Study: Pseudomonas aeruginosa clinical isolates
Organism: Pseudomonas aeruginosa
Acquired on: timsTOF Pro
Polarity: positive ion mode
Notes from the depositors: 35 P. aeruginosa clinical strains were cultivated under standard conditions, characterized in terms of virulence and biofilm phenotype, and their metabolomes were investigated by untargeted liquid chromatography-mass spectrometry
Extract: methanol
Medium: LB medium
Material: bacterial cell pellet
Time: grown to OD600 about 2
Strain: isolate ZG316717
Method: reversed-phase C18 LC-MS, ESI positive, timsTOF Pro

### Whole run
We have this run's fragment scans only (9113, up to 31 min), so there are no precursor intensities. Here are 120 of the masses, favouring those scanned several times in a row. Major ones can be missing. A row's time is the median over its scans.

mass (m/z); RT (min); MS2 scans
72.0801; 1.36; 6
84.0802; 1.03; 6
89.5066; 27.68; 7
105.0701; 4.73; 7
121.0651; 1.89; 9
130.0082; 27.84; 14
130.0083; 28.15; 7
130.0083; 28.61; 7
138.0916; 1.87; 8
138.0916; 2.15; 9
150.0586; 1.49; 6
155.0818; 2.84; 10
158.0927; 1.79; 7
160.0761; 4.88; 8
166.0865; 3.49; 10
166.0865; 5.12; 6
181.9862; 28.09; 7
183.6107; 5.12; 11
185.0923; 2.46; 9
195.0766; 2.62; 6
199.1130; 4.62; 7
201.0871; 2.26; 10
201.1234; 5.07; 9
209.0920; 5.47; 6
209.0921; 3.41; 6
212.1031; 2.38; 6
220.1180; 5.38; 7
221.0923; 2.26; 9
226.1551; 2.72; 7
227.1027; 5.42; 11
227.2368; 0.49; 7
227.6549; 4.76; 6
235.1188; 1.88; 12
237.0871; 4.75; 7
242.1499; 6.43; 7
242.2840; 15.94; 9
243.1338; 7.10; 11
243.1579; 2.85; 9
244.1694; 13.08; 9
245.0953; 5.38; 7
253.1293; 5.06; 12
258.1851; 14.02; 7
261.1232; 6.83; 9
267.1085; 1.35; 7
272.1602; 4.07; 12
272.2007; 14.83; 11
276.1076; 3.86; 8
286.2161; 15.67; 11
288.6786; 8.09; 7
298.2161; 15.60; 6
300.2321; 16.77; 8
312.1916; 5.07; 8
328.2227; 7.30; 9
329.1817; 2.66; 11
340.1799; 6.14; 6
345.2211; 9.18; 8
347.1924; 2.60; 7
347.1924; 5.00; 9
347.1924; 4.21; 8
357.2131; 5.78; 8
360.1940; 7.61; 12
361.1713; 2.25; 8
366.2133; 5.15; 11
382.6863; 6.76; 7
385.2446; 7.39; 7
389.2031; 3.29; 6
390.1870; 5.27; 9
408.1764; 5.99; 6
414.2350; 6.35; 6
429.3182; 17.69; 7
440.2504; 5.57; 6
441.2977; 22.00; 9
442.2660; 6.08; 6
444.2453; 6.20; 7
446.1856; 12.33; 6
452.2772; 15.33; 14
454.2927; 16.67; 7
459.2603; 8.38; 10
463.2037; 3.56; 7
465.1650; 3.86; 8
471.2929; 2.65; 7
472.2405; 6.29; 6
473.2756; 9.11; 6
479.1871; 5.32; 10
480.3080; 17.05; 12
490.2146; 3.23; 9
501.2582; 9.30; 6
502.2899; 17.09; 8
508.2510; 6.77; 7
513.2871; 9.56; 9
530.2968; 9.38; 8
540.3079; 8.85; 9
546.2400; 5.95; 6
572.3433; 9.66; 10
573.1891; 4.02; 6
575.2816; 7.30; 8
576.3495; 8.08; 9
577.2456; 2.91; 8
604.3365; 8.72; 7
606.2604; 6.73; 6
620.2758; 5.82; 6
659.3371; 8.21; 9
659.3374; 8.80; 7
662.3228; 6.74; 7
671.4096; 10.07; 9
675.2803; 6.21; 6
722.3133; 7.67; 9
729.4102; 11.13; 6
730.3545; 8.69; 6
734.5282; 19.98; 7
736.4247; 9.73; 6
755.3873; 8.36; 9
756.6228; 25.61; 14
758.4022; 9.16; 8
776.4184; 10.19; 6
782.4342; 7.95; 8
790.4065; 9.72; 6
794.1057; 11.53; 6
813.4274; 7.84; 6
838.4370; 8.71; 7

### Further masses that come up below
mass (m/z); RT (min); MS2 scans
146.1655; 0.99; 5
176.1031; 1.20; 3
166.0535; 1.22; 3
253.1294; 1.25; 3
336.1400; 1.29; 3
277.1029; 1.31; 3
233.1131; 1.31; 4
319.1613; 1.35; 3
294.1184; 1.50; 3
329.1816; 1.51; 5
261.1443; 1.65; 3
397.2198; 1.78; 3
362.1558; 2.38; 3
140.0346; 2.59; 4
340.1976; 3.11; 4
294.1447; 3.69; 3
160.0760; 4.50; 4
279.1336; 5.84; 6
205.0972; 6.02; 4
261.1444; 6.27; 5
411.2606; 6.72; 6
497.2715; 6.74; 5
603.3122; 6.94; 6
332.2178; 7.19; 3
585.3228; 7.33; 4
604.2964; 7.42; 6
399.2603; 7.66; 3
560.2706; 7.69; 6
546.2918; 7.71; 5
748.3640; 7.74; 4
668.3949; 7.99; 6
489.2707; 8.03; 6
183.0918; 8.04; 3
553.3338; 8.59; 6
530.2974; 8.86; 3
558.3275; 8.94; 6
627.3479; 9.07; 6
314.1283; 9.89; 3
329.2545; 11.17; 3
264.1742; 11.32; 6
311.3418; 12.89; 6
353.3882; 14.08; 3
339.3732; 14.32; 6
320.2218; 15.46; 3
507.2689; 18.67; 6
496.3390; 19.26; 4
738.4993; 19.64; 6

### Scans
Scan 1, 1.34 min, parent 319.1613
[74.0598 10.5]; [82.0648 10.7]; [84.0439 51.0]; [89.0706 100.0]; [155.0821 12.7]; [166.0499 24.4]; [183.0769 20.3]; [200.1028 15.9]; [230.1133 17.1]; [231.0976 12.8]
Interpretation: Tentatively Ala-Gln-Thr, CC(N)C(=O)NC(CCC(N)=O)C(=O)NC(C(=O)O)C(C)O or a related isomer (C12H22N4O6, [M+H]+). Confidence 0.52. Likely class: Polypeptides.
Chance of each structure for C12H22N4O6 [M+H]+: 37% Ala-Gln-Thr, CC(N)C(=O)NC(CCC(N)=O)C(=O)NC(C(=O)O)C(C)O; 63% not listed
Assigned peaks: 74.0598: C3H8NO+; 82.0648: C5H8N+; 84.0439: C4H6NO+; 89.0706: C3H9N2O+; 155.0821: C7H11N2O2+; 166.0499: C8H8NO3+; 183.0769: C8H11N2O3+; 200.1028: C8H14N3O3+; 230.1133: C9H16N3O4+ (loss of C3H7NO2); 231.0976: C9H15N2O5+ (loss of C3H8N2O)

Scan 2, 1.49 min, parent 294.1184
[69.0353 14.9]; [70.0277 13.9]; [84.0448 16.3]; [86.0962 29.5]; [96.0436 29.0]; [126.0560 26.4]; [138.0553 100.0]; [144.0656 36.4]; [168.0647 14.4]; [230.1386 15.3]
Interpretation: Tentatively N-Acetylmuramic Acid, CC(=O)NC1C(O)OC(CO)C(O)C1OC(C)C(=O)O (C11H19NO8, [M+H]+). Confidence 0.58.
Chance of each structure for C11H19NO8 [M+H]+: 65% N-Acetylmuramic Acid, CC(=O)NC1C(O)OC(CO)C(O)C1OC(C)C(=O)O; 5% CC(=O)NC1C(O)OC(COC(=O)C(C)O)C(O)C1O; 4% 2-Acetamido-4-O-(1-carboxyethyl)-2-deoxyglucose, CC(=O)NC1C(O)OC(CO)C(OC(C)C(=O)O)C1O; 26% not listed
Assigned peaks: 84.0448: C4H6NO+; 86.0962: C5H12N+; 96.0436: C5H6NO+; 126.0560: C6H8NO2+; 138.0553: C7H8NO2+; 144.0656: C6H10NO3+; 168.0647: C8H10NO3+

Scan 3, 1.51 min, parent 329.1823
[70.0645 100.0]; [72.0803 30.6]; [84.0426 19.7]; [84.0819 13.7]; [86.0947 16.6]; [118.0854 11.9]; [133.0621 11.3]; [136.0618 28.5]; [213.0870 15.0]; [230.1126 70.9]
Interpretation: Tentatively Val-Pro-Asn, CC(C)C(N)C(=O)N1CCCC1C(=O)NC(CC(N)=O)C(=O)O or a related isomer (C14H24N4O5, [M+H]+). Confidence 0.52.
Chance of each structure for C14H24N4O5 [M+H]+: 34% Val-Pro-Asn, CC(C)C(N)C(=O)N1CCCC1C(=O)NC(CC(N)=O)C(=O)O; 66% not listed
Assigned peaks: 70.0645: C4H8N+; 72.0803: C4H10N+; 118.0854: C5H12NO2+; 213.0870: C9H13N2O4+; 230.1126: C9H16N3O4+ (loss of C5H9NO)

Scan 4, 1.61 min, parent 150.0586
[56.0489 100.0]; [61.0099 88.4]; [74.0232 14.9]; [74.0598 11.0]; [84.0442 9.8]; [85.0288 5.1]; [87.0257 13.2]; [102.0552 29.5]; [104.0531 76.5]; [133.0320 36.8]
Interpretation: [M+H]+ of Methionine (C5H11NO2S); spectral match. S(C)CCC(N)C(=O)O.
Assigned peaks: 56.0489: C3H6N+ (loss of C2H6O2S); 61.0099: C2H5S+ (loss of C3H7NO2); 74.0232: C2H4NO2+ (loss of C3H8S); 74.0598: C3H8NO+ (loss of C2H4OS); 84.0442: C4H6NO+; 85.0288: C4H5O2+; 87.0257: C4H7S+ (loss of CH5NO2); 102.0552: C4H8NO2+ (loss of CH4S); 104.0531: C4H10NS+ (loss of CH2O2); 133.0320: C5H9O2S+ (loss of NH3)

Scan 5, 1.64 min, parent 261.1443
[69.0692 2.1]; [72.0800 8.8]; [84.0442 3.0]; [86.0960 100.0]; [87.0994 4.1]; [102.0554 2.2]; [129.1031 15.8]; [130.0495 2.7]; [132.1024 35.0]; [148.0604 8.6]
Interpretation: Level 3: C11H20N2O5 | [M+H]+ | Leu-Glu or isomer | CC(C)CC(N)C(=O)NC(CCC(=O)O)C(=O)O Ambiguous: gamma-Glutamylleucine (CC(C)CC(NC(=O)CCC(N)C(=O)O)C(=O)O) fits too.
Assigned peaks: 69.0692: C5H9+; 72.0800: C4H10N+; 84.0442: C4H6NO+; 86.0960: C5H12N+; 102.0554: C4H8NO2+; 129.1031: C6H13N2O+; 130.0495: C5H8NO3+; 148.0604: C5H10NO4+

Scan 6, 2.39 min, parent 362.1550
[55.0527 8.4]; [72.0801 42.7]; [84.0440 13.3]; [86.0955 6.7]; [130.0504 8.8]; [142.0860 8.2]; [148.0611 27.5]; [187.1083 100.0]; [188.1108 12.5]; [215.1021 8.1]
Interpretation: Tentatively Asp-Val-Glu, CC(C)C(NC(=O)C(N)CC(=O)O)C(=O)NC(CCC(=O)O)C(=O)O or a related isomer (C14H23N3O8, [M+H]+). Confidence 0.53.
Chance of each structure for C14H23N3O8 [M+H]+: 42% Asp-Val-Glu, CC(C)C(NC(=O)C(N)CC(=O)O)C(=O)NC(CCC(=O)O)C(=O)O; 7% Val-Asp-Glu, CC(C)C(N)C(=O)NC(CC(=O)O)C(=O)NC(CCC(=O)O)C(=O)O; 51% not listed
Assigned peaks: 72.0801: C4H10N+; 84.0440: C4H6NO+; 86.0955: C5H12N+; 130.0504: C5H8NO3+; 142.0860: C7H12NO2+; 148.0611: C5H10NO4+; 187.1083: C8H15N2O3+; 215.1021: C9H15N2O4+

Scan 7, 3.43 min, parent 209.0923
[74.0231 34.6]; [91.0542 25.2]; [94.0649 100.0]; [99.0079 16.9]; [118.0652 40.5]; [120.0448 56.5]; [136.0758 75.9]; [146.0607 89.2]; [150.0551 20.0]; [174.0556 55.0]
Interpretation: Putatively Kynurenine (C10H12N2O3, [M+H]+): Nc1ccccc1C(=O)CC(N)C(=O)O.
Assigned peaks: 74.0231: C2H4NO2+; 91.0542: C7H7+; 94.0649: C6H8N+ (piece *c1ccccc1N); 99.0079: C4H3O3+; 118.0652: C8H8N+ (loss of C2H5NO3); 120.0448: C7H6NO+ (piece *C(=O)c1ccccc1N); 136.0758: C8H10NO+ (piece *CC(=O)c1ccccc1N); 146.0607: C9H8NO+ (loss of CH5NO2); 150.0551: C8H8NO2+ (loss of C2H5NO); 174.0556: C10H8NO2+ (loss of H2O + NH3)

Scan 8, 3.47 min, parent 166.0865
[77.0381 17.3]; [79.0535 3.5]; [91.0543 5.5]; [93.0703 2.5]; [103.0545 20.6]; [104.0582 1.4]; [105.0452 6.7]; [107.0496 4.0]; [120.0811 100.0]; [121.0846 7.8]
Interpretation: C9H11NO2, seen as [M+H]+. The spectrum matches Phenylalanine, NC(Cc1ccccc1)C(=O)O (MSI level 2).
Assigned peaks: 77.0381: C6H5+ phenyl; 79.0535: C6H7+ (piece *c1ccccc1); 91.0543: C7H7+ benzyl/tropylium; 93.0703: C7H9+ (piece *Cc1ccccc1); 103.0545: C8H7+ (loss of CH5NO2); 107.0496: C7H7O+ (loss of C2H5NO); 120.0811: C8H10N+ phenylalanine immonium

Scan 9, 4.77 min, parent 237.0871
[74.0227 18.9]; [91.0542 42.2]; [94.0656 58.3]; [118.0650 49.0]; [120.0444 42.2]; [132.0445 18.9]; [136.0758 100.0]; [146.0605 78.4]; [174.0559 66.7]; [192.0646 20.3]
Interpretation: [M+H]+ of C11H12N2O4. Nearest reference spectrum Formylkynurenine, N(C=O)c1ccccc1C(=O)CC(N)C(=O)O; the fit is partial, so an isomer is as likely.
Assigned peaks: 74.0227: C2H4NO2+; 91.0542: C7H7+; 94.0656: C6H8N+; 118.0650: C8H8N+; 120.0444: C7H6NO+; 132.0445: C8H6NO+; 136.0758: C8H10NO+; 146.0605: C9H8NO+ (loss of C2H5NO3); 174.0559: C10H8NO2+ (loss of CH5NO2); 192.0646: C10H10NO3+ (loss of CH3NO)

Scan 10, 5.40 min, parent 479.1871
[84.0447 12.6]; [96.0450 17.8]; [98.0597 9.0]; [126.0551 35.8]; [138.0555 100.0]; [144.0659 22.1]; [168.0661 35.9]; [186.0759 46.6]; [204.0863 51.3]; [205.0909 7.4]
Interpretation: [M+H-H2O]+ of C19H32N2O13; probably (NAG)(NAM)-None, CC(=O)NC1C(OC2C(CO)OC(O)C(NC(C)=O)C2OC(C)C(=O)O)OC(CO)C(O)C1O or a near isomer. Confidence 0.80.
Chance of each structure: 47% (NAG)(NAM)-None, CC(=O)NC1C(OC2C(CO)OC(O)C(NC(C)=O)C2OC(C)C(=O)O)OC(CO)C(O)C1O as [M+H-H2O]+; 7% (NAG)(anNAM)-None, CC(=O)NC1C(OC2C3COC(O3)C(NC(C)=O)C2OC(C)C(=O)O)OC(CO)C(O)C1O as [M+H]+; 7% beta-MurNAc-(1->4)-GlcpNAc, CC(=O)NC1C(O)OC(CO)C(OC2OC(CO)C(O)C(OC(C)C(=O)O)C2NC(C)=O)C1O as [M+H-H2O]+; 3% CC(=O)NC1C(OC(=O)C(C)OC2C(O)C(CO)OC(O)C2NC(C)=O)OC(CO)C(O)C1O as [M+H-H2O]+; 36% not listed
Assigned peaks: 84.0447: C4H6NO+; 96.0450: C5H6NO+; 98.0597: C5H8NO+; 126.0551: C6H8NO2+; 138.0555: C7H8NO2+; 144.0659: C6H10NO3+; 168.0661: C8H10NO3+; 186.0759: C8H12NO4+; 204.0863: C8H14NO5+

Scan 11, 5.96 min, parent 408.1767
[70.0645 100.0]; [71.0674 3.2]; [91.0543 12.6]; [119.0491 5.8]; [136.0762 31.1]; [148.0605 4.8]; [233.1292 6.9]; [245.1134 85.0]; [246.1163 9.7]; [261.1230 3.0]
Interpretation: [M+H]+ of C19H25N3O7; probably Tyr-Pro-Glu, NC(Cc1ccc(O)cc1)C(=O)N1CCCC1C(=O)NC(CCC(=O)O)C(=O)O or a near isomer. Confidence 0.77.
Assigned peaks: 70.0645: C4H8N+; 91.0543: C7H7+; 119.0491: C8H7O+; 136.0762: C8H10NO+; 148.0605: C5H10NO4+; 233.1292: C13H17N2O2+; 245.1134: C10H17N2O5+

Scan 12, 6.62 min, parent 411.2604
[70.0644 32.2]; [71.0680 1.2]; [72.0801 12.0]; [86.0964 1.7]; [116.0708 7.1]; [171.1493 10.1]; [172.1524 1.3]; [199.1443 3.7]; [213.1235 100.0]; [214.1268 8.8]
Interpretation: [M+H]+ of C20H34N4O5; probably CC(C)C(N)C(=O)NC(C(=O)N1CCCC1C(=O)N1CCCC1C(=O)O)C(C)C or a near isomer. Confidence 0.76.
Assigned peaks: 70.0644: C4H8N+; 72.0801: C4H10N+; 116.0708: C5H10NO2+; 171.1493: C9H19N2O+; 213.1235: C10H17N2O3+

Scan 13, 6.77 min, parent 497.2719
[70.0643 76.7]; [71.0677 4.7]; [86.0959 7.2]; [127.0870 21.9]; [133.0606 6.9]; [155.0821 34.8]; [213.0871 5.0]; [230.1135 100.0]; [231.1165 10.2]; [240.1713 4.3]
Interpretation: Tentatively CCC(C)C(NC(=O)C1CCCN1C(=O)CN)C(=O)N1CCCC1C(=O)NC(CC(N)=O)C(=O)O or a related isomer (C22H36N6O7, [M+H]+). Confidence 0.52. Likely class: Polypeptides.
Chance of each structure for C22H36N6O7 [M+H]+: 20% CCC(C)C(NC(=O)C1CCCN1C(=O)CN)C(=O)N1CCCC1C(=O)NC(CC(N)=O)C(=O)O; 6% CC(C)CC(NC(=O)C1CCCN1C(=O)CN)C(=O)N1CCCC1C(=O)NC(CC(N)=O)C(=O)O (in silico); 74% not listed
Assigned peaks: 70.0643: C4H8N+; 86.0959: C5H12N+; 127.0870: C6H11N2O+; 133.0606: C4H9N2O3+; 155.0821: C7H11N2O2+; 213.0871: C9H13N2O4+; 230.1135: C9H16N3O4+; 240.1713: C12H22N3O2+

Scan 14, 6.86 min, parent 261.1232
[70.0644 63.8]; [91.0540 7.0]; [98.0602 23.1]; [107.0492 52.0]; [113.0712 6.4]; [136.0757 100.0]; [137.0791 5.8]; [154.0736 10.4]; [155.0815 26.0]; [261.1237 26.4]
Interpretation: [M+H]+ of cyclo(tyrosyl-prolyl) (C14H16N2O3); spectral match. O=C1C(Cc2ccc(O)cc2)N=C(O)C2CCCN12.
Assigned peaks: 70.0644: C4H8N+ pyrrolinium (proline/pyrrolidine immonium); 98.0602: C5H8NO+; 107.0492: C7H7O+ hydroxybenzyl; 113.0712: C5H9N2O+; 136.0757: C8H10NO+ tyrosine immonium; 154.0736: C7H10N2O2+•; 155.0815: C7H11N2O2+ (piece *C1N=C(O)C2CCCN2C1=O); 261.1237: precursor

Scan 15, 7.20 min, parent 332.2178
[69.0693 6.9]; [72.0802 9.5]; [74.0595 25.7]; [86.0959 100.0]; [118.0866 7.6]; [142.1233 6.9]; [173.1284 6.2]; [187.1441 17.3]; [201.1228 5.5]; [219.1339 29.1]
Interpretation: Tentatively Ile-Thr-Val, CCC(C)C(N)C(=O)NC(C(=O)NC(C(=O)O)C(C)C)C(C)O or a related isomer (C15H29N3O5, [M+H]+). Confidence 0.52. Likely class: Polypeptides.
Chance of each structure for C15H29N3O5 [M+H]+: 41% Ile-Thr-Val, CCC(C)C(N)C(=O)NC(C(=O)NC(C(=O)O)C(C)C)C(C)O; 7% Leu-Thr-Val, CC(C)CC(N)C(=O)NC(C(=O)NC(C(=O)O)C(C)C)C(C)O; 52% not listed
Assigned peaks: 69.0693: C5H9+; 72.0802: C4H10N+; 74.0595: C3H8NO+; 86.0959: C5H12N+; 118.0866: C5H12NO2+; 142.1233: C8H16NO+; 173.1284: C8H17N2O2+; 187.1441: C9H19N2O2+; 201.1228: C9H17N2O3+; 219.1339: C9H19N2O4+

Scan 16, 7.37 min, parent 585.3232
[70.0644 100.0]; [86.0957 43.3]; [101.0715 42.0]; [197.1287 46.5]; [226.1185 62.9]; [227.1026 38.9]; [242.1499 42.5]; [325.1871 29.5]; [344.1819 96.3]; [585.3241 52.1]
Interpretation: Tentatively CC(C)CC(NC(=O)C(CCC(N)=O)NC(=O)C1CCCN1C(=O)C(N)C(C)C)C(=O)NC(CCC(=O)O)C(=O)O or a related isomer (C26H44N6O9, [M+H]+). Confidence 0.52.
Chance of each structure for C26H44N6O9 [M+H]+: 13% CC(C)CC(NC(=O)C(CCC(N)=O)NC(=O)C1CCCN1C(=O)C(N)C(C)C)C(=O)NC(CCC(=O)O)C(=O)O; 87% not listed
Assigned peaks: 70.0644: C4H8N+; 86.0957: C5H12N+; 101.0715: C4H9N2O+; 197.1287: C10H17N2O2+; 226.1185: C10H16N3O3+; 227.1026: C10H15N2O4+; 242.1499: C11H20N3O3+; 344.1819: C15H26N3O6+; 585.3241: precursor

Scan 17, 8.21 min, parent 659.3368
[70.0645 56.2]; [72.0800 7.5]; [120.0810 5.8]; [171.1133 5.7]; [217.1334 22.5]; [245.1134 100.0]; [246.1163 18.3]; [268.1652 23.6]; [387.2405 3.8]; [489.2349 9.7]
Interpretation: [M+H]+ of C32H46N6O9; probably CC(NC(=O)C(N)C(C)C)C(=O)N1CCCC1C(=O)NC(Cc1ccccc1)C(=O)N1CCCC1C(=O)NC(CCC(=O)O)C(=O)O or a near isomer. Confidence 0.78.
Assigned peaks: 70.0645: C4H8N+; 72.0800: C4H10N+; 120.0810: C8H10N+; 171.1133: C8H15N2O2+; 217.1334: C13H17N2O+; 268.1652: C13H22N3O3+; 489.2349: C24H33N4O7+

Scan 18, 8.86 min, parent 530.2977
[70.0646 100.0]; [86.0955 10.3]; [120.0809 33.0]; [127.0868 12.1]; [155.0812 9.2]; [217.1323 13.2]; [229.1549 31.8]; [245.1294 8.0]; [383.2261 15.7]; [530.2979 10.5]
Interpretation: Tentatively CCC(C)C(NC(=O)C1CCCN1C(=O)CNC(=O)C1CCCN1C(=O)C(N)Cc1ccccc1)C(=O)O or a related isomer (C27H39N5O6, [M+H]+). Confidence 0.53.
Chance of each structure for C27H39N5O6 [M+H]+: 40% CCC(C)C(NC(=O)C1CCCN1C(=O)CNC(=O)C1CCCN1C(=O)C(N)Cc1ccccc1)C(=O)O; 4% CC(C)CC(NC(=O)C1CCCN1C(=O)CNC(=O)C1CCCN1C(=O)C(N)Cc1ccccc1)C(=O)O (in silico); 56% not listed
Assigned peaks: 70.0646: C4H8N+; 120.0809: C8H10N+; 127.0868: C6H11N2O+; 155.0812: C7H11N2O2+; 217.1323: C11H15N5+•; 229.1549: C11H21N2O3+; 245.1294: C14H17N2O2+; 530.2979: precursor

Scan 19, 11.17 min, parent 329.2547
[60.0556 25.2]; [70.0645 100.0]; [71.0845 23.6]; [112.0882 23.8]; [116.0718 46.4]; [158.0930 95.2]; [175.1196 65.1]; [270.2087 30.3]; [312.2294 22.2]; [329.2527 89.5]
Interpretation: [M+H]+ of C16H32N4O3. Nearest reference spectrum C10:0 N-Acyl Arginine, C(CCCCCCC)CC(=O)NC(CCCN=C(N)N)C(=O)O; the fit is partial, so an isomer is as likely.
Assigned peaks: 70.0645: C4H8N+; 158.0930: C6H12N3O2+; 175.1196: C6H15N4O2+; 312.2294: C16H30N3O3+ (loss of NH3); 329.2527: precursor

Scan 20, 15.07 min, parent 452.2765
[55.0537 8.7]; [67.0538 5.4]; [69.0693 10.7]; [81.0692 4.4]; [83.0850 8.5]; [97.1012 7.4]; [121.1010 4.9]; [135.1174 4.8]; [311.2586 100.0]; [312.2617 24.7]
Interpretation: LPE 16:1, C21H42NO7P, [M+H]+; lysophosphatidylethanolamine by its class-specific fragments.
Assigned peaks: 55.0537: C4H7+; 67.0538: C5H7+; 69.0693: C5H9+; 81.0692: C6H9+; 83.0850: C6H11+; 97.1012: C7H13+; 121.1010: C9H13+; 135.1174: C10H15+; 311.2586: C19H35O3+

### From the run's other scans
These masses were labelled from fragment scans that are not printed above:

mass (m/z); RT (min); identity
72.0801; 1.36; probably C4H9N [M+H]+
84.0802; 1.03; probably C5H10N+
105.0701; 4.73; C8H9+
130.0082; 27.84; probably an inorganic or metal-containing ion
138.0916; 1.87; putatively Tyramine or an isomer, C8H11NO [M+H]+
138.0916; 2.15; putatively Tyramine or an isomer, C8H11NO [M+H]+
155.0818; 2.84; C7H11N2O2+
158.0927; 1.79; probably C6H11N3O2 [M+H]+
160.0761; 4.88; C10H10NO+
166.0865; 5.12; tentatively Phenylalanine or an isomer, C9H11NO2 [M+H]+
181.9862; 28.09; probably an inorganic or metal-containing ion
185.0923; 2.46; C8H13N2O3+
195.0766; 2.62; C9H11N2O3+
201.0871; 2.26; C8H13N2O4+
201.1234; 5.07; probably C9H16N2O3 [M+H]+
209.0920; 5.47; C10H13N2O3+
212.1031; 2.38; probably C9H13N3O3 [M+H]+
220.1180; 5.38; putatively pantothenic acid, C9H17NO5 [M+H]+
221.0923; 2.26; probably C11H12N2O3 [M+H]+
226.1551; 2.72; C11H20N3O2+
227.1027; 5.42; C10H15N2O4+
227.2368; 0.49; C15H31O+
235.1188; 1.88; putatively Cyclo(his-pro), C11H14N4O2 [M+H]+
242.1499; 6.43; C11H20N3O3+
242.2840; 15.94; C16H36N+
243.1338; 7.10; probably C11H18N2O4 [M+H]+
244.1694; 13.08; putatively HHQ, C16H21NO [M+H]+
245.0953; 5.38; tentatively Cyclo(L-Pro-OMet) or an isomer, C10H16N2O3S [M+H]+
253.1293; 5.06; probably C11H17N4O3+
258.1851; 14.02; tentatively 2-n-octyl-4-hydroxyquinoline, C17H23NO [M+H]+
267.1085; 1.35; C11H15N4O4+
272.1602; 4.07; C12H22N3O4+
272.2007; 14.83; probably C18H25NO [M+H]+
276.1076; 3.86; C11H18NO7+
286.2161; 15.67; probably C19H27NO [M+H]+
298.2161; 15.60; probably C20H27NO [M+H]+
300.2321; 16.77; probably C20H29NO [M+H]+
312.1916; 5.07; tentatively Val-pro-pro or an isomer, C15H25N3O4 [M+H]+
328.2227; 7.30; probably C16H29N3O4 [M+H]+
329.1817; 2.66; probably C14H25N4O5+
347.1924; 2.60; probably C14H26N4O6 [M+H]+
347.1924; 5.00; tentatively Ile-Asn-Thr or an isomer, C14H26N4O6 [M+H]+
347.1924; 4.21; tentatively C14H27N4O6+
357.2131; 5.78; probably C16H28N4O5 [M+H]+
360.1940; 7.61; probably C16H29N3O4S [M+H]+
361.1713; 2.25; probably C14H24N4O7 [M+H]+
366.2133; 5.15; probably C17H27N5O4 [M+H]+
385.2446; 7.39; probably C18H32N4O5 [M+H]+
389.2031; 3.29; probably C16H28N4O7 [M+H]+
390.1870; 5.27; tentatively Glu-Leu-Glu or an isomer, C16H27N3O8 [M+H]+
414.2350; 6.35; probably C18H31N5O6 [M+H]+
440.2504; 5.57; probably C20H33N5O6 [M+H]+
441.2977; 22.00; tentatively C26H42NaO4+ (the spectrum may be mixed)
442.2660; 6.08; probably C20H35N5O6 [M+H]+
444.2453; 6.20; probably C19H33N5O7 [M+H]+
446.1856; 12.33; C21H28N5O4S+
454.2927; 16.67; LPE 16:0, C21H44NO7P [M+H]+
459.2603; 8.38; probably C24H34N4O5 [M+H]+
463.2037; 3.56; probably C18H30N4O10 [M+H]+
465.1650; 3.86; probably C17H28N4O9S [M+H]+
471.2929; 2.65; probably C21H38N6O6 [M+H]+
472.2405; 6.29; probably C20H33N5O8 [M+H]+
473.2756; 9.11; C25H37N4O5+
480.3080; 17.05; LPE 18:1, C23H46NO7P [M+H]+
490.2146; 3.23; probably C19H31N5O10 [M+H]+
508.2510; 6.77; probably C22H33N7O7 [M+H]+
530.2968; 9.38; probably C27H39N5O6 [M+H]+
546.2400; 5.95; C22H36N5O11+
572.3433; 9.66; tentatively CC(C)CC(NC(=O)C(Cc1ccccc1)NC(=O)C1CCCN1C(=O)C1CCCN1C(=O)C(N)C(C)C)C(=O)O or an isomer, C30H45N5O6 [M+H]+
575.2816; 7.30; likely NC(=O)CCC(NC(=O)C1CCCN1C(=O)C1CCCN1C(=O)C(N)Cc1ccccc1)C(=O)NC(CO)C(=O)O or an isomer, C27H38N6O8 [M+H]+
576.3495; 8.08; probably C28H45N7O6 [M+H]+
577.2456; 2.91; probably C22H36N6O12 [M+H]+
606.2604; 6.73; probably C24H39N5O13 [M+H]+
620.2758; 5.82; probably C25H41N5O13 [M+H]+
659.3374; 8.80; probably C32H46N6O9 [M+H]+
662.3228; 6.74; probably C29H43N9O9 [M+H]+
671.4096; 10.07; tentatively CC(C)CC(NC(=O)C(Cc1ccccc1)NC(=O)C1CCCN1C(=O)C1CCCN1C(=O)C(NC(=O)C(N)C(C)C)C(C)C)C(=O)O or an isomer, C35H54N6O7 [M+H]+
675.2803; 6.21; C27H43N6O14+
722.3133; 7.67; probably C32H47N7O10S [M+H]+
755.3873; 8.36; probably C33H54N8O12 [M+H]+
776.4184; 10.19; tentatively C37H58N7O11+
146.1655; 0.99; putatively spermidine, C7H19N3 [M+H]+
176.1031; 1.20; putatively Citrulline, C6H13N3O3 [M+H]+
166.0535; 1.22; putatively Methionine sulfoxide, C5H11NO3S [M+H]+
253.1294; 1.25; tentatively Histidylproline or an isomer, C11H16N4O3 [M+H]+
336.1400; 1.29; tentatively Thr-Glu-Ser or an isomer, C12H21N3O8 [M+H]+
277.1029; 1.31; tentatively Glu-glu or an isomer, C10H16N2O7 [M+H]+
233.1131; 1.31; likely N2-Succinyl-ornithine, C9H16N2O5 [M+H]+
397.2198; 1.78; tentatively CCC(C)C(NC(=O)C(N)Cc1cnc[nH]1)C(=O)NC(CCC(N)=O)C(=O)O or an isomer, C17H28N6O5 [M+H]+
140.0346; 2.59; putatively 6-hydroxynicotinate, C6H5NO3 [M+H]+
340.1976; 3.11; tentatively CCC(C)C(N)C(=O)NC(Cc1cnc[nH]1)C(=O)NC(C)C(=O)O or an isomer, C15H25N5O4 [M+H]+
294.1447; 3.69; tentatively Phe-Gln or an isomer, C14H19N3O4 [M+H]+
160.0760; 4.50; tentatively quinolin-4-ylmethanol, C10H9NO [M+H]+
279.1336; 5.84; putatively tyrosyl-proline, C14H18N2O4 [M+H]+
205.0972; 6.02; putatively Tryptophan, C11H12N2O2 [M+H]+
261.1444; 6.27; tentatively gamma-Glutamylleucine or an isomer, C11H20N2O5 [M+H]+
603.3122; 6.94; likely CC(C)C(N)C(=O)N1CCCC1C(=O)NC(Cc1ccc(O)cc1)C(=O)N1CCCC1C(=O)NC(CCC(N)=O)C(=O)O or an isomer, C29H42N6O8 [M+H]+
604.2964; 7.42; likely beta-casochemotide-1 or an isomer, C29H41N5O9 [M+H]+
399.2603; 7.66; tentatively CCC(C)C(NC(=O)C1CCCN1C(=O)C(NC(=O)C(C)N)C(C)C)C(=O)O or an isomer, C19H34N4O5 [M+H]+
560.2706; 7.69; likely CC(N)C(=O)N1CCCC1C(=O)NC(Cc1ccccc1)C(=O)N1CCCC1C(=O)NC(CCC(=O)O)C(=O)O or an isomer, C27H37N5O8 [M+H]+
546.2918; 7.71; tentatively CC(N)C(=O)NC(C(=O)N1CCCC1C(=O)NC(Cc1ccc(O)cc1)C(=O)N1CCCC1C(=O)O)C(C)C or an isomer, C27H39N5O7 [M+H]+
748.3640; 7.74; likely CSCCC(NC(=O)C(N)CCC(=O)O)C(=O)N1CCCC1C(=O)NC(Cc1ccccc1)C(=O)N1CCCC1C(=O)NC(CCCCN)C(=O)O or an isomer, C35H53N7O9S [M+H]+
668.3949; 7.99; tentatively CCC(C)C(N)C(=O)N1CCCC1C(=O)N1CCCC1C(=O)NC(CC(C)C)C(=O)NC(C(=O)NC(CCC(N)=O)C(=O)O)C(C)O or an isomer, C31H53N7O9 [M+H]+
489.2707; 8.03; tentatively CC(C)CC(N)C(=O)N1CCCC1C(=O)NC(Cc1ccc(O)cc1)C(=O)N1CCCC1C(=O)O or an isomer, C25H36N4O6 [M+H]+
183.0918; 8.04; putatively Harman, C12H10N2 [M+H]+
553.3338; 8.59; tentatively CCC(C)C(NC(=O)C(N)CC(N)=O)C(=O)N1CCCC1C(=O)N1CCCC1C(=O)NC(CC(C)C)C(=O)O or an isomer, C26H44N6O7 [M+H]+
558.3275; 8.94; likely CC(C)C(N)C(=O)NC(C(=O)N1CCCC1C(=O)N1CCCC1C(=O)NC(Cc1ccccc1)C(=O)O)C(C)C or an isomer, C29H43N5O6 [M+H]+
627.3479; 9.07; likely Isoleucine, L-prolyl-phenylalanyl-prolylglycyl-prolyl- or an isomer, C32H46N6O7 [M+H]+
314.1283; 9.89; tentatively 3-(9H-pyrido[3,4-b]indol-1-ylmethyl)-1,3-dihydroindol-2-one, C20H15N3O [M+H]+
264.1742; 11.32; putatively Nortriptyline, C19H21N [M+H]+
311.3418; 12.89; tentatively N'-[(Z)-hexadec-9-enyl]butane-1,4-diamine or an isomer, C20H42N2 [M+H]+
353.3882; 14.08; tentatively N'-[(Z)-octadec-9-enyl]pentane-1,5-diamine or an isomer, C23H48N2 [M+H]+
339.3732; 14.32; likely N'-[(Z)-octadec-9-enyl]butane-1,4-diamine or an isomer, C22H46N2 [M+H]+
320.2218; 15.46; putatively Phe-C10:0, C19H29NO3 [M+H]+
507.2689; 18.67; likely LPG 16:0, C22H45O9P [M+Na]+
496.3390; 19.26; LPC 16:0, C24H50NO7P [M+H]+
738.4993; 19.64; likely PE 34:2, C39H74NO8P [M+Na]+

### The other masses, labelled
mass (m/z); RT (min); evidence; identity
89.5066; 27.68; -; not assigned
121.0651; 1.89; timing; probably [M+H-NH3]+ of the molecule that gives 138.0916 (putatively Tyramine or an isomer)
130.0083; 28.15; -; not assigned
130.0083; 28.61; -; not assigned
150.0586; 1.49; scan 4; putatively Methionine, C5H11NO2S [M+H]+
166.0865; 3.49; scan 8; putatively Phenylalanine, C9H11NO2 [M+H]+
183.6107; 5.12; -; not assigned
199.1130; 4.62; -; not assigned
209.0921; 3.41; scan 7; putatively Kynurenine, C10H12N2O3 [M+H]+
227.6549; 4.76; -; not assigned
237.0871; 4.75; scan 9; tentatively Formylkynurenine or an isomer, C11H12N2O4 [M+H]+
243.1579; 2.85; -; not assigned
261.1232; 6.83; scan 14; putatively cyclo(tyrosyl-prolyl), C14H16N2O3 [M+H]+
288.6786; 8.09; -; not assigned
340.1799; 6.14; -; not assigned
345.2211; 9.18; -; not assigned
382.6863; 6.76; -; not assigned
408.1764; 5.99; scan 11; likely Tyr-Pro-Glu or an isomer, C19H25N3O7 [M+H]+
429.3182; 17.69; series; likely an ethoxylated polymer, one of a series with steps of C2H4O
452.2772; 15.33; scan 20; LPE 16:1, C21H42NO7P [M+H]+
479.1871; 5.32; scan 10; likely (NAG)(NAM)-None or an isomer, C19H32N2O13 [M+H-H2O]+
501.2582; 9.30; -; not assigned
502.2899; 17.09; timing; probably [M+Na]+ of the molecule that gives 480.3080 (LPE 18:1)
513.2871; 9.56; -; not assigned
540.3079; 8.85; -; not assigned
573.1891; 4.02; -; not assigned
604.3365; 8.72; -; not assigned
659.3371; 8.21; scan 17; likely CC(NC(=O)C(N)C(C)C)C(=O)N1CCCC1C(=O)NC(Cc1ccccc1)C(=O)N1CCCC1C(=O)NC(CCC(=O)O)C(=O)O or an isomer, C32H46N6O9 [M+H]+
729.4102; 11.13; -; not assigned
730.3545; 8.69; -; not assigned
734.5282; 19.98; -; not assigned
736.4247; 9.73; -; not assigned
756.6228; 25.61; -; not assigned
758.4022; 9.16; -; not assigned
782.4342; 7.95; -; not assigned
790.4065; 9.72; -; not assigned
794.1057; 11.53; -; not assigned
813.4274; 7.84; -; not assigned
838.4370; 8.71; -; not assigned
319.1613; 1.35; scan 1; tentatively Ala-Gln-Thr or an isomer, C12H22N4O6 [M+H]+
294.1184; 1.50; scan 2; tentatively N-Acetylmuramic Acid, C11H19NO8 [M+H]+
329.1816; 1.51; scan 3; tentatively Val-Pro-Asn or an isomer, C14H24N4O5 [M+H]+
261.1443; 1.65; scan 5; tentatively Leu-Glu or an isomer, C11H20N2O5 [M+H]+
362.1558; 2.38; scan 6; tentatively Asp-Val-Glu or an isomer, C14H23N3O8 [M+H]+
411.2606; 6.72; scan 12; likely CC(C)C(N)C(=O)NC(C(=O)N1CCCC1C(=O)N1CCCC1C(=O)O)C(C)C or an isomer, C20H34N4O5 [M+H]+
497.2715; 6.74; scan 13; tentatively CCC(C)C(NC(=O)C1CCCN1C(=O)CN)C(=O)N1CCCC1C(=O)NC(CC(N)=O)C(=O)O or an isomer, C22H36N6O7 [M+H]+
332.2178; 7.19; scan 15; tentatively Ile-Thr-Val or an isomer, C15H29N3O5 [M+H]+
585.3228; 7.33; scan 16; tentatively CC(C)CC(NC(=O)C(CCC(N)=O)NC(=O)C1CCCN1C(=O)C(N)C(C)C)C(=O)NC(CCC(=O)O)C(=O)O or an isomer, C26H44N6O9 [M+H]+
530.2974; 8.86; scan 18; tentatively CCC(C)C(NC(=O)C1CCCN1C(=O)CNC(=O)C1CCCN1C(=O)C(N)Cc1ccccc1)C(=O)O or an isomer, C27H39N5O6 [M+H]+
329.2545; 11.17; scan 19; tentatively C10:0 N-Acyl Arginine or an isomer, C16H32N4O3 [M+H]+

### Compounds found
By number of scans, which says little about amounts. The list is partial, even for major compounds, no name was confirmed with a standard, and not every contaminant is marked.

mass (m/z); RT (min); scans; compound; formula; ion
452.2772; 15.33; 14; LPE 16:1; C21H42NO7P; [M+H]+
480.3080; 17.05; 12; LPE 18:1; C23H46NO7P; [M+H]+
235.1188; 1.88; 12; putatively Cyclo(his-pro); C11H14N4O2; [M+H]+
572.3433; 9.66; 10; tentatively CC(C)CC(NC(=O)C(Cc1ccccc1)NC(=O)C1CCCN1C(=O)C1CCCN1C(=O)C(N)C(C)C)C(=O)O or an isomer; C30H45N5O6; [M+H]+
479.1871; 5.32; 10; likely (NAG)(NAM)-None or an isomer; C19H32N2O13; [M+H-H2O]+
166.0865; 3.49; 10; putatively Phenylalanine; C9H11NO2; [M+H]+
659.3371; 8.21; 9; likely CC(NC(=O)C(N)C(C)C)C(=O)N1CCCC1C(=O)NC(Cc1ccccc1)C(=O)N1CCCC1C(=O)NC(CCC(=O)O)C(=O)O or an isomer; C32H46N6O9; [M+H]+
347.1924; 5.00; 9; tentatively Ile-Asn-Thr or an isomer; C14H26N4O6; [M+H]+
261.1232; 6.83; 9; putatively cyclo(tyrosyl-prolyl); C14H16N2O3; [M+H]+
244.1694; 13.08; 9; putatively HHQ; C16H21NO; [M+H]+
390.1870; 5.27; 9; tentatively Glu-Leu-Glu or an isomer; C16H27N3O8; [M+H]+
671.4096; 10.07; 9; tentatively CC(C)CC(NC(=O)C(Cc1ccccc1)NC(=O)C1CCCN1C(=O)C1CCCN1C(=O)C(NC(=O)C(N)C(C)C)C(C)C)C(=O)O or an isomer; C35H54N6O7; [M+H]+
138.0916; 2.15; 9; putatively Tyramine or an isomer; C8H11NO; [M+H]+
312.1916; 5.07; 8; tentatively Val-pro-pro or an isomer; C15H25N3O4; [M+H]+
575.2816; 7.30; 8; likely NC(=O)CCC(NC(=O)C1CCCN1C(=O)C1CCCN1C(=O)C(N)Cc1ccccc1)C(=O)NC(CO)C(=O)O or an isomer; C27H38N6O8; [M+H]+
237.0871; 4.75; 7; tentatively Formylkynurenine or an isomer; C11H12N2O4; [M+H]+
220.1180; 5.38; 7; putatively pantothenic acid; C9H17NO5; [M+H]+
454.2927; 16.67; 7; LPE 16:0; C21H44NO7P; [M+H]+
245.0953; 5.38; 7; tentatively Cyclo(L-Pro-OMet) or an isomer; C10H16N2O3S; [M+H]+
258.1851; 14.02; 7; tentatively 2-n-octyl-4-hydroxyquinoline; C17H23NO; [M+H]+
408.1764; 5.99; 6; likely Tyr-Pro-Glu or an isomer; C19H25N3O7; [M+H]+
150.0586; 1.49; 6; putatively Methionine; C5H11NO2S; [M+H]+
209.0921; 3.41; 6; putatively Kynurenine; C10H12N2O3; [M+H]+
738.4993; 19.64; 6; likely PE 34:2; C39H74NO8P; [M+Na]+
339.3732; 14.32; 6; likely N'-[(Z)-octadec-9-enyl]butane-1,4-diamine or an isomer; C22H46N2; [M+H]+
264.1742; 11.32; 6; putatively Nortriptyline; C19H21N; [M+H]+
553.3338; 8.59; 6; tentatively CCC(C)C(NC(=O)C(N)CC(N)=O)C(=O)N1CCCC1C(=O)N1CCCC1C(=O)NC(CC(C)C)C(=O)O or an isomer; C26H44N6O7; [M+H]+
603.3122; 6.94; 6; likely CC(C)C(N)C(=O)N1CCCC1C(=O)NC(Cc1ccc(O)cc1)C(=O)N1CCCC1C(=O)NC(CCC(N)=O)C(=O)O or an isomer; C29H42N6O8; [M+H]+
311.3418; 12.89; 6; tentatively N'-[(Z)-hexadec-9-enyl]butane-1,4-diamine or an isomer; C20H42N2; [M+H]+
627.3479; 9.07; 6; likely Isoleucine, L-prolyl-phenylalanyl-prolylglycyl-prolyl- or an isomer; C32H46N6O7; [M+H]+
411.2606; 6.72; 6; likely CC(C)C(N)C(=O)NC(C(=O)N1CCCC1C(=O)N1CCCC1C(=O)O)C(C)C or an isomer; C20H34N4O5; [M+H]+
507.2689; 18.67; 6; likely LPG 16:0; C22H45O9P; [M+Na]+
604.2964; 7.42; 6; likely beta-casochemotide-1 or an isomer; C29H41N5O9; [M+H]+
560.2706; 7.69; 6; likely CC(N)C(=O)N1CCCC1C(=O)NC(Cc1ccccc1)C(=O)N1CCCC1C(=O)NC(CCC(=O)O)C(=O)O or an isomer; C27H37N5O8; [M+H]+
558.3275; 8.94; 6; likely CC(C)C(N)C(=O)NC(C(=O)N1CCCC1C(=O)N1CCCC1C(=O)NC(Cc1ccccc1)C(=O)O)C(C)C or an isomer; C29H43N5O6; [M+H]+
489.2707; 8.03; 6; tentatively CC(C)CC(N)C(=O)N1CCCC1C(=O)NC(Cc1ccc(O)cc1)C(=O)N1CCCC1C(=O)O or an isomer; C25H36N4O6; [M+H]+
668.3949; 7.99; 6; tentatively CCC(C)C(N)C(=O)N1CCCC1C(=O)N1CCCC1C(=O)NC(CC(C)C)C(=O)NC(C(=O)NC(CCC(N)=O)C(=O)O)C(C)O or an isomer; C31H53N7O9; [M+H]+
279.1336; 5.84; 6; putatively tyrosyl-proline; C14H18N2O4; [M+H]+
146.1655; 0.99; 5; putatively spermidine; C7H19N3; [M+H]+
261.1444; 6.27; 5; tentatively gamma-Glutamylleucine or an isomer; C11H20N2O5; [M+H]+
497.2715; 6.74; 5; tentatively CCC(C)C(NC(=O)C1CCCN1C(=O)CN)C(=O)N1CCCC1C(=O)NC(CC(N)=O)C(=O)O or an isomer; C22H36N6O7; [M+H]+
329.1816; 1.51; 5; tentatively Val-Pro-Asn or an isomer; C14H24N4O5; [M+H]+
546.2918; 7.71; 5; tentatively CC(N)C(=O)NC(C(=O)N1CCCC1C(=O)NC(Cc1ccc(O)cc1)C(=O)N1CCCC1C(=O)O)C(C)C or an isomer; C27H39N5O7; [M+H]+
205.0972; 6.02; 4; putatively Tryptophan; C11H12N2O2; [M+H]+
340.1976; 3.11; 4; tentatively CCC(C)C(N)C(=O)NC(Cc1cnc[nH]1)C(=O)NC(C)C(=O)O or an isomer; C15H25N5O4; [M+H]+
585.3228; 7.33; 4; tentatively CC(C)CC(NC(=O)C(CCC(N)=O)NC(=O)C1CCCN1C(=O)C(N)C(C)C)C(=O)NC(CCC(=O)O)C(=O)O or an isomer; C26H44N6O9; [M+H]+
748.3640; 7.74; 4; likely CSCCC(NC(=O)C(N)CCC(=O)O)C(=O)N1CCCC1C(=O)NC(Cc1ccccc1)C(=O)N1CCCC1C(=O)NC(CCCCN)C(=O)O or an isomer; C35H53N7O9S; [M+H]+
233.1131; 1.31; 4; likely N2-Succinyl-ornithine; C9H16N2O5; [M+H]+
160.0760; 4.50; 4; tentatively quinolin-4-ylmethanol; C10H9NO; [M+H]+
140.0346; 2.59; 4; putatively 6-hydroxynicotinate; C6H5NO3; [M+H]+
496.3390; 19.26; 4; LPC 16:0; C24H50NO7P; [M+H]+
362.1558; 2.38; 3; tentatively Asp-Val-Glu or an isomer; C14H23N3O8; [M+H]+
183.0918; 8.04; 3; putatively Harman; C12H10N2; [M+H]+
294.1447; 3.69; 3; tentatively Phe-Gln or an isomer; C14H19N3O4; [M+H]+
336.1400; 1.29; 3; tentatively Thr-Glu-Ser or an isomer; C12H21N3O8; [M+H]+
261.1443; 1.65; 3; tentatively Leu-Glu or an isomer; C11H20N2O5; [M+H]+
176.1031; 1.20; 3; putatively Citrulline; C6H13N3O3; [M+H]+
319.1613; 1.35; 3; tentatively Ala-Gln-Thr or an isomer; C12H22N4O6; [M+H]+
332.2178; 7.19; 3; tentatively Ile-Thr-Val or an isomer; C15H29N3O5; [M+H]+
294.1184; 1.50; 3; tentatively N-Acetylmuramic Acid; C11H19NO8; [M+H]+
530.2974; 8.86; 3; tentatively CCC(C)C(NC(=O)C1CCCN1C(=O)CNC(=O)C1CCCN1C(=O)C(N)Cc1ccccc1)C(=O)O or an isomer; C27H39N5O6; [M+H]+
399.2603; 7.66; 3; tentatively CCC(C)C(NC(=O)C1CCCN1C(=O)C(NC(=O)C(C)N)C(C)C)C(=O)O or an isomer; C19H34N4O5; [M+H]+
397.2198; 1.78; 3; tentatively CCC(C)C(NC(=O)C(N)Cc1cnc[nH]1)C(=O)NC(CCC(N)=O)C(=O)O or an isomer; C17H28N6O5; [M+H]+
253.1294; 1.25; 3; tentatively Histidylproline or an isomer; C11H16N4O3; [M+H]+
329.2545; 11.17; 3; tentatively C10:0 N-Acyl Arginine or an isomer; C16H32N4O3; [M+H]+
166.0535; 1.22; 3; putatively Methionine sulfoxide; C5H11NO3S; [M+H]+
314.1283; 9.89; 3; tentatively 3-(9H-pyrido[3,4-b]indol-1-ylmethyl)-1,3-dihydroindol-2-one; C20H15N3O; [M+H]+
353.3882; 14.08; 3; tentatively N'-[(Z)-octadec-9-enyl]pentane-1,5-diamine or an isomer; C23H48N2; [M+H]+
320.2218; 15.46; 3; putatively Phe-C10:0; C19H29NO3; [M+H]+
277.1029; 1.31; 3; tentatively Glu-glu or an isomer; C10H16N2O7; [M+H]+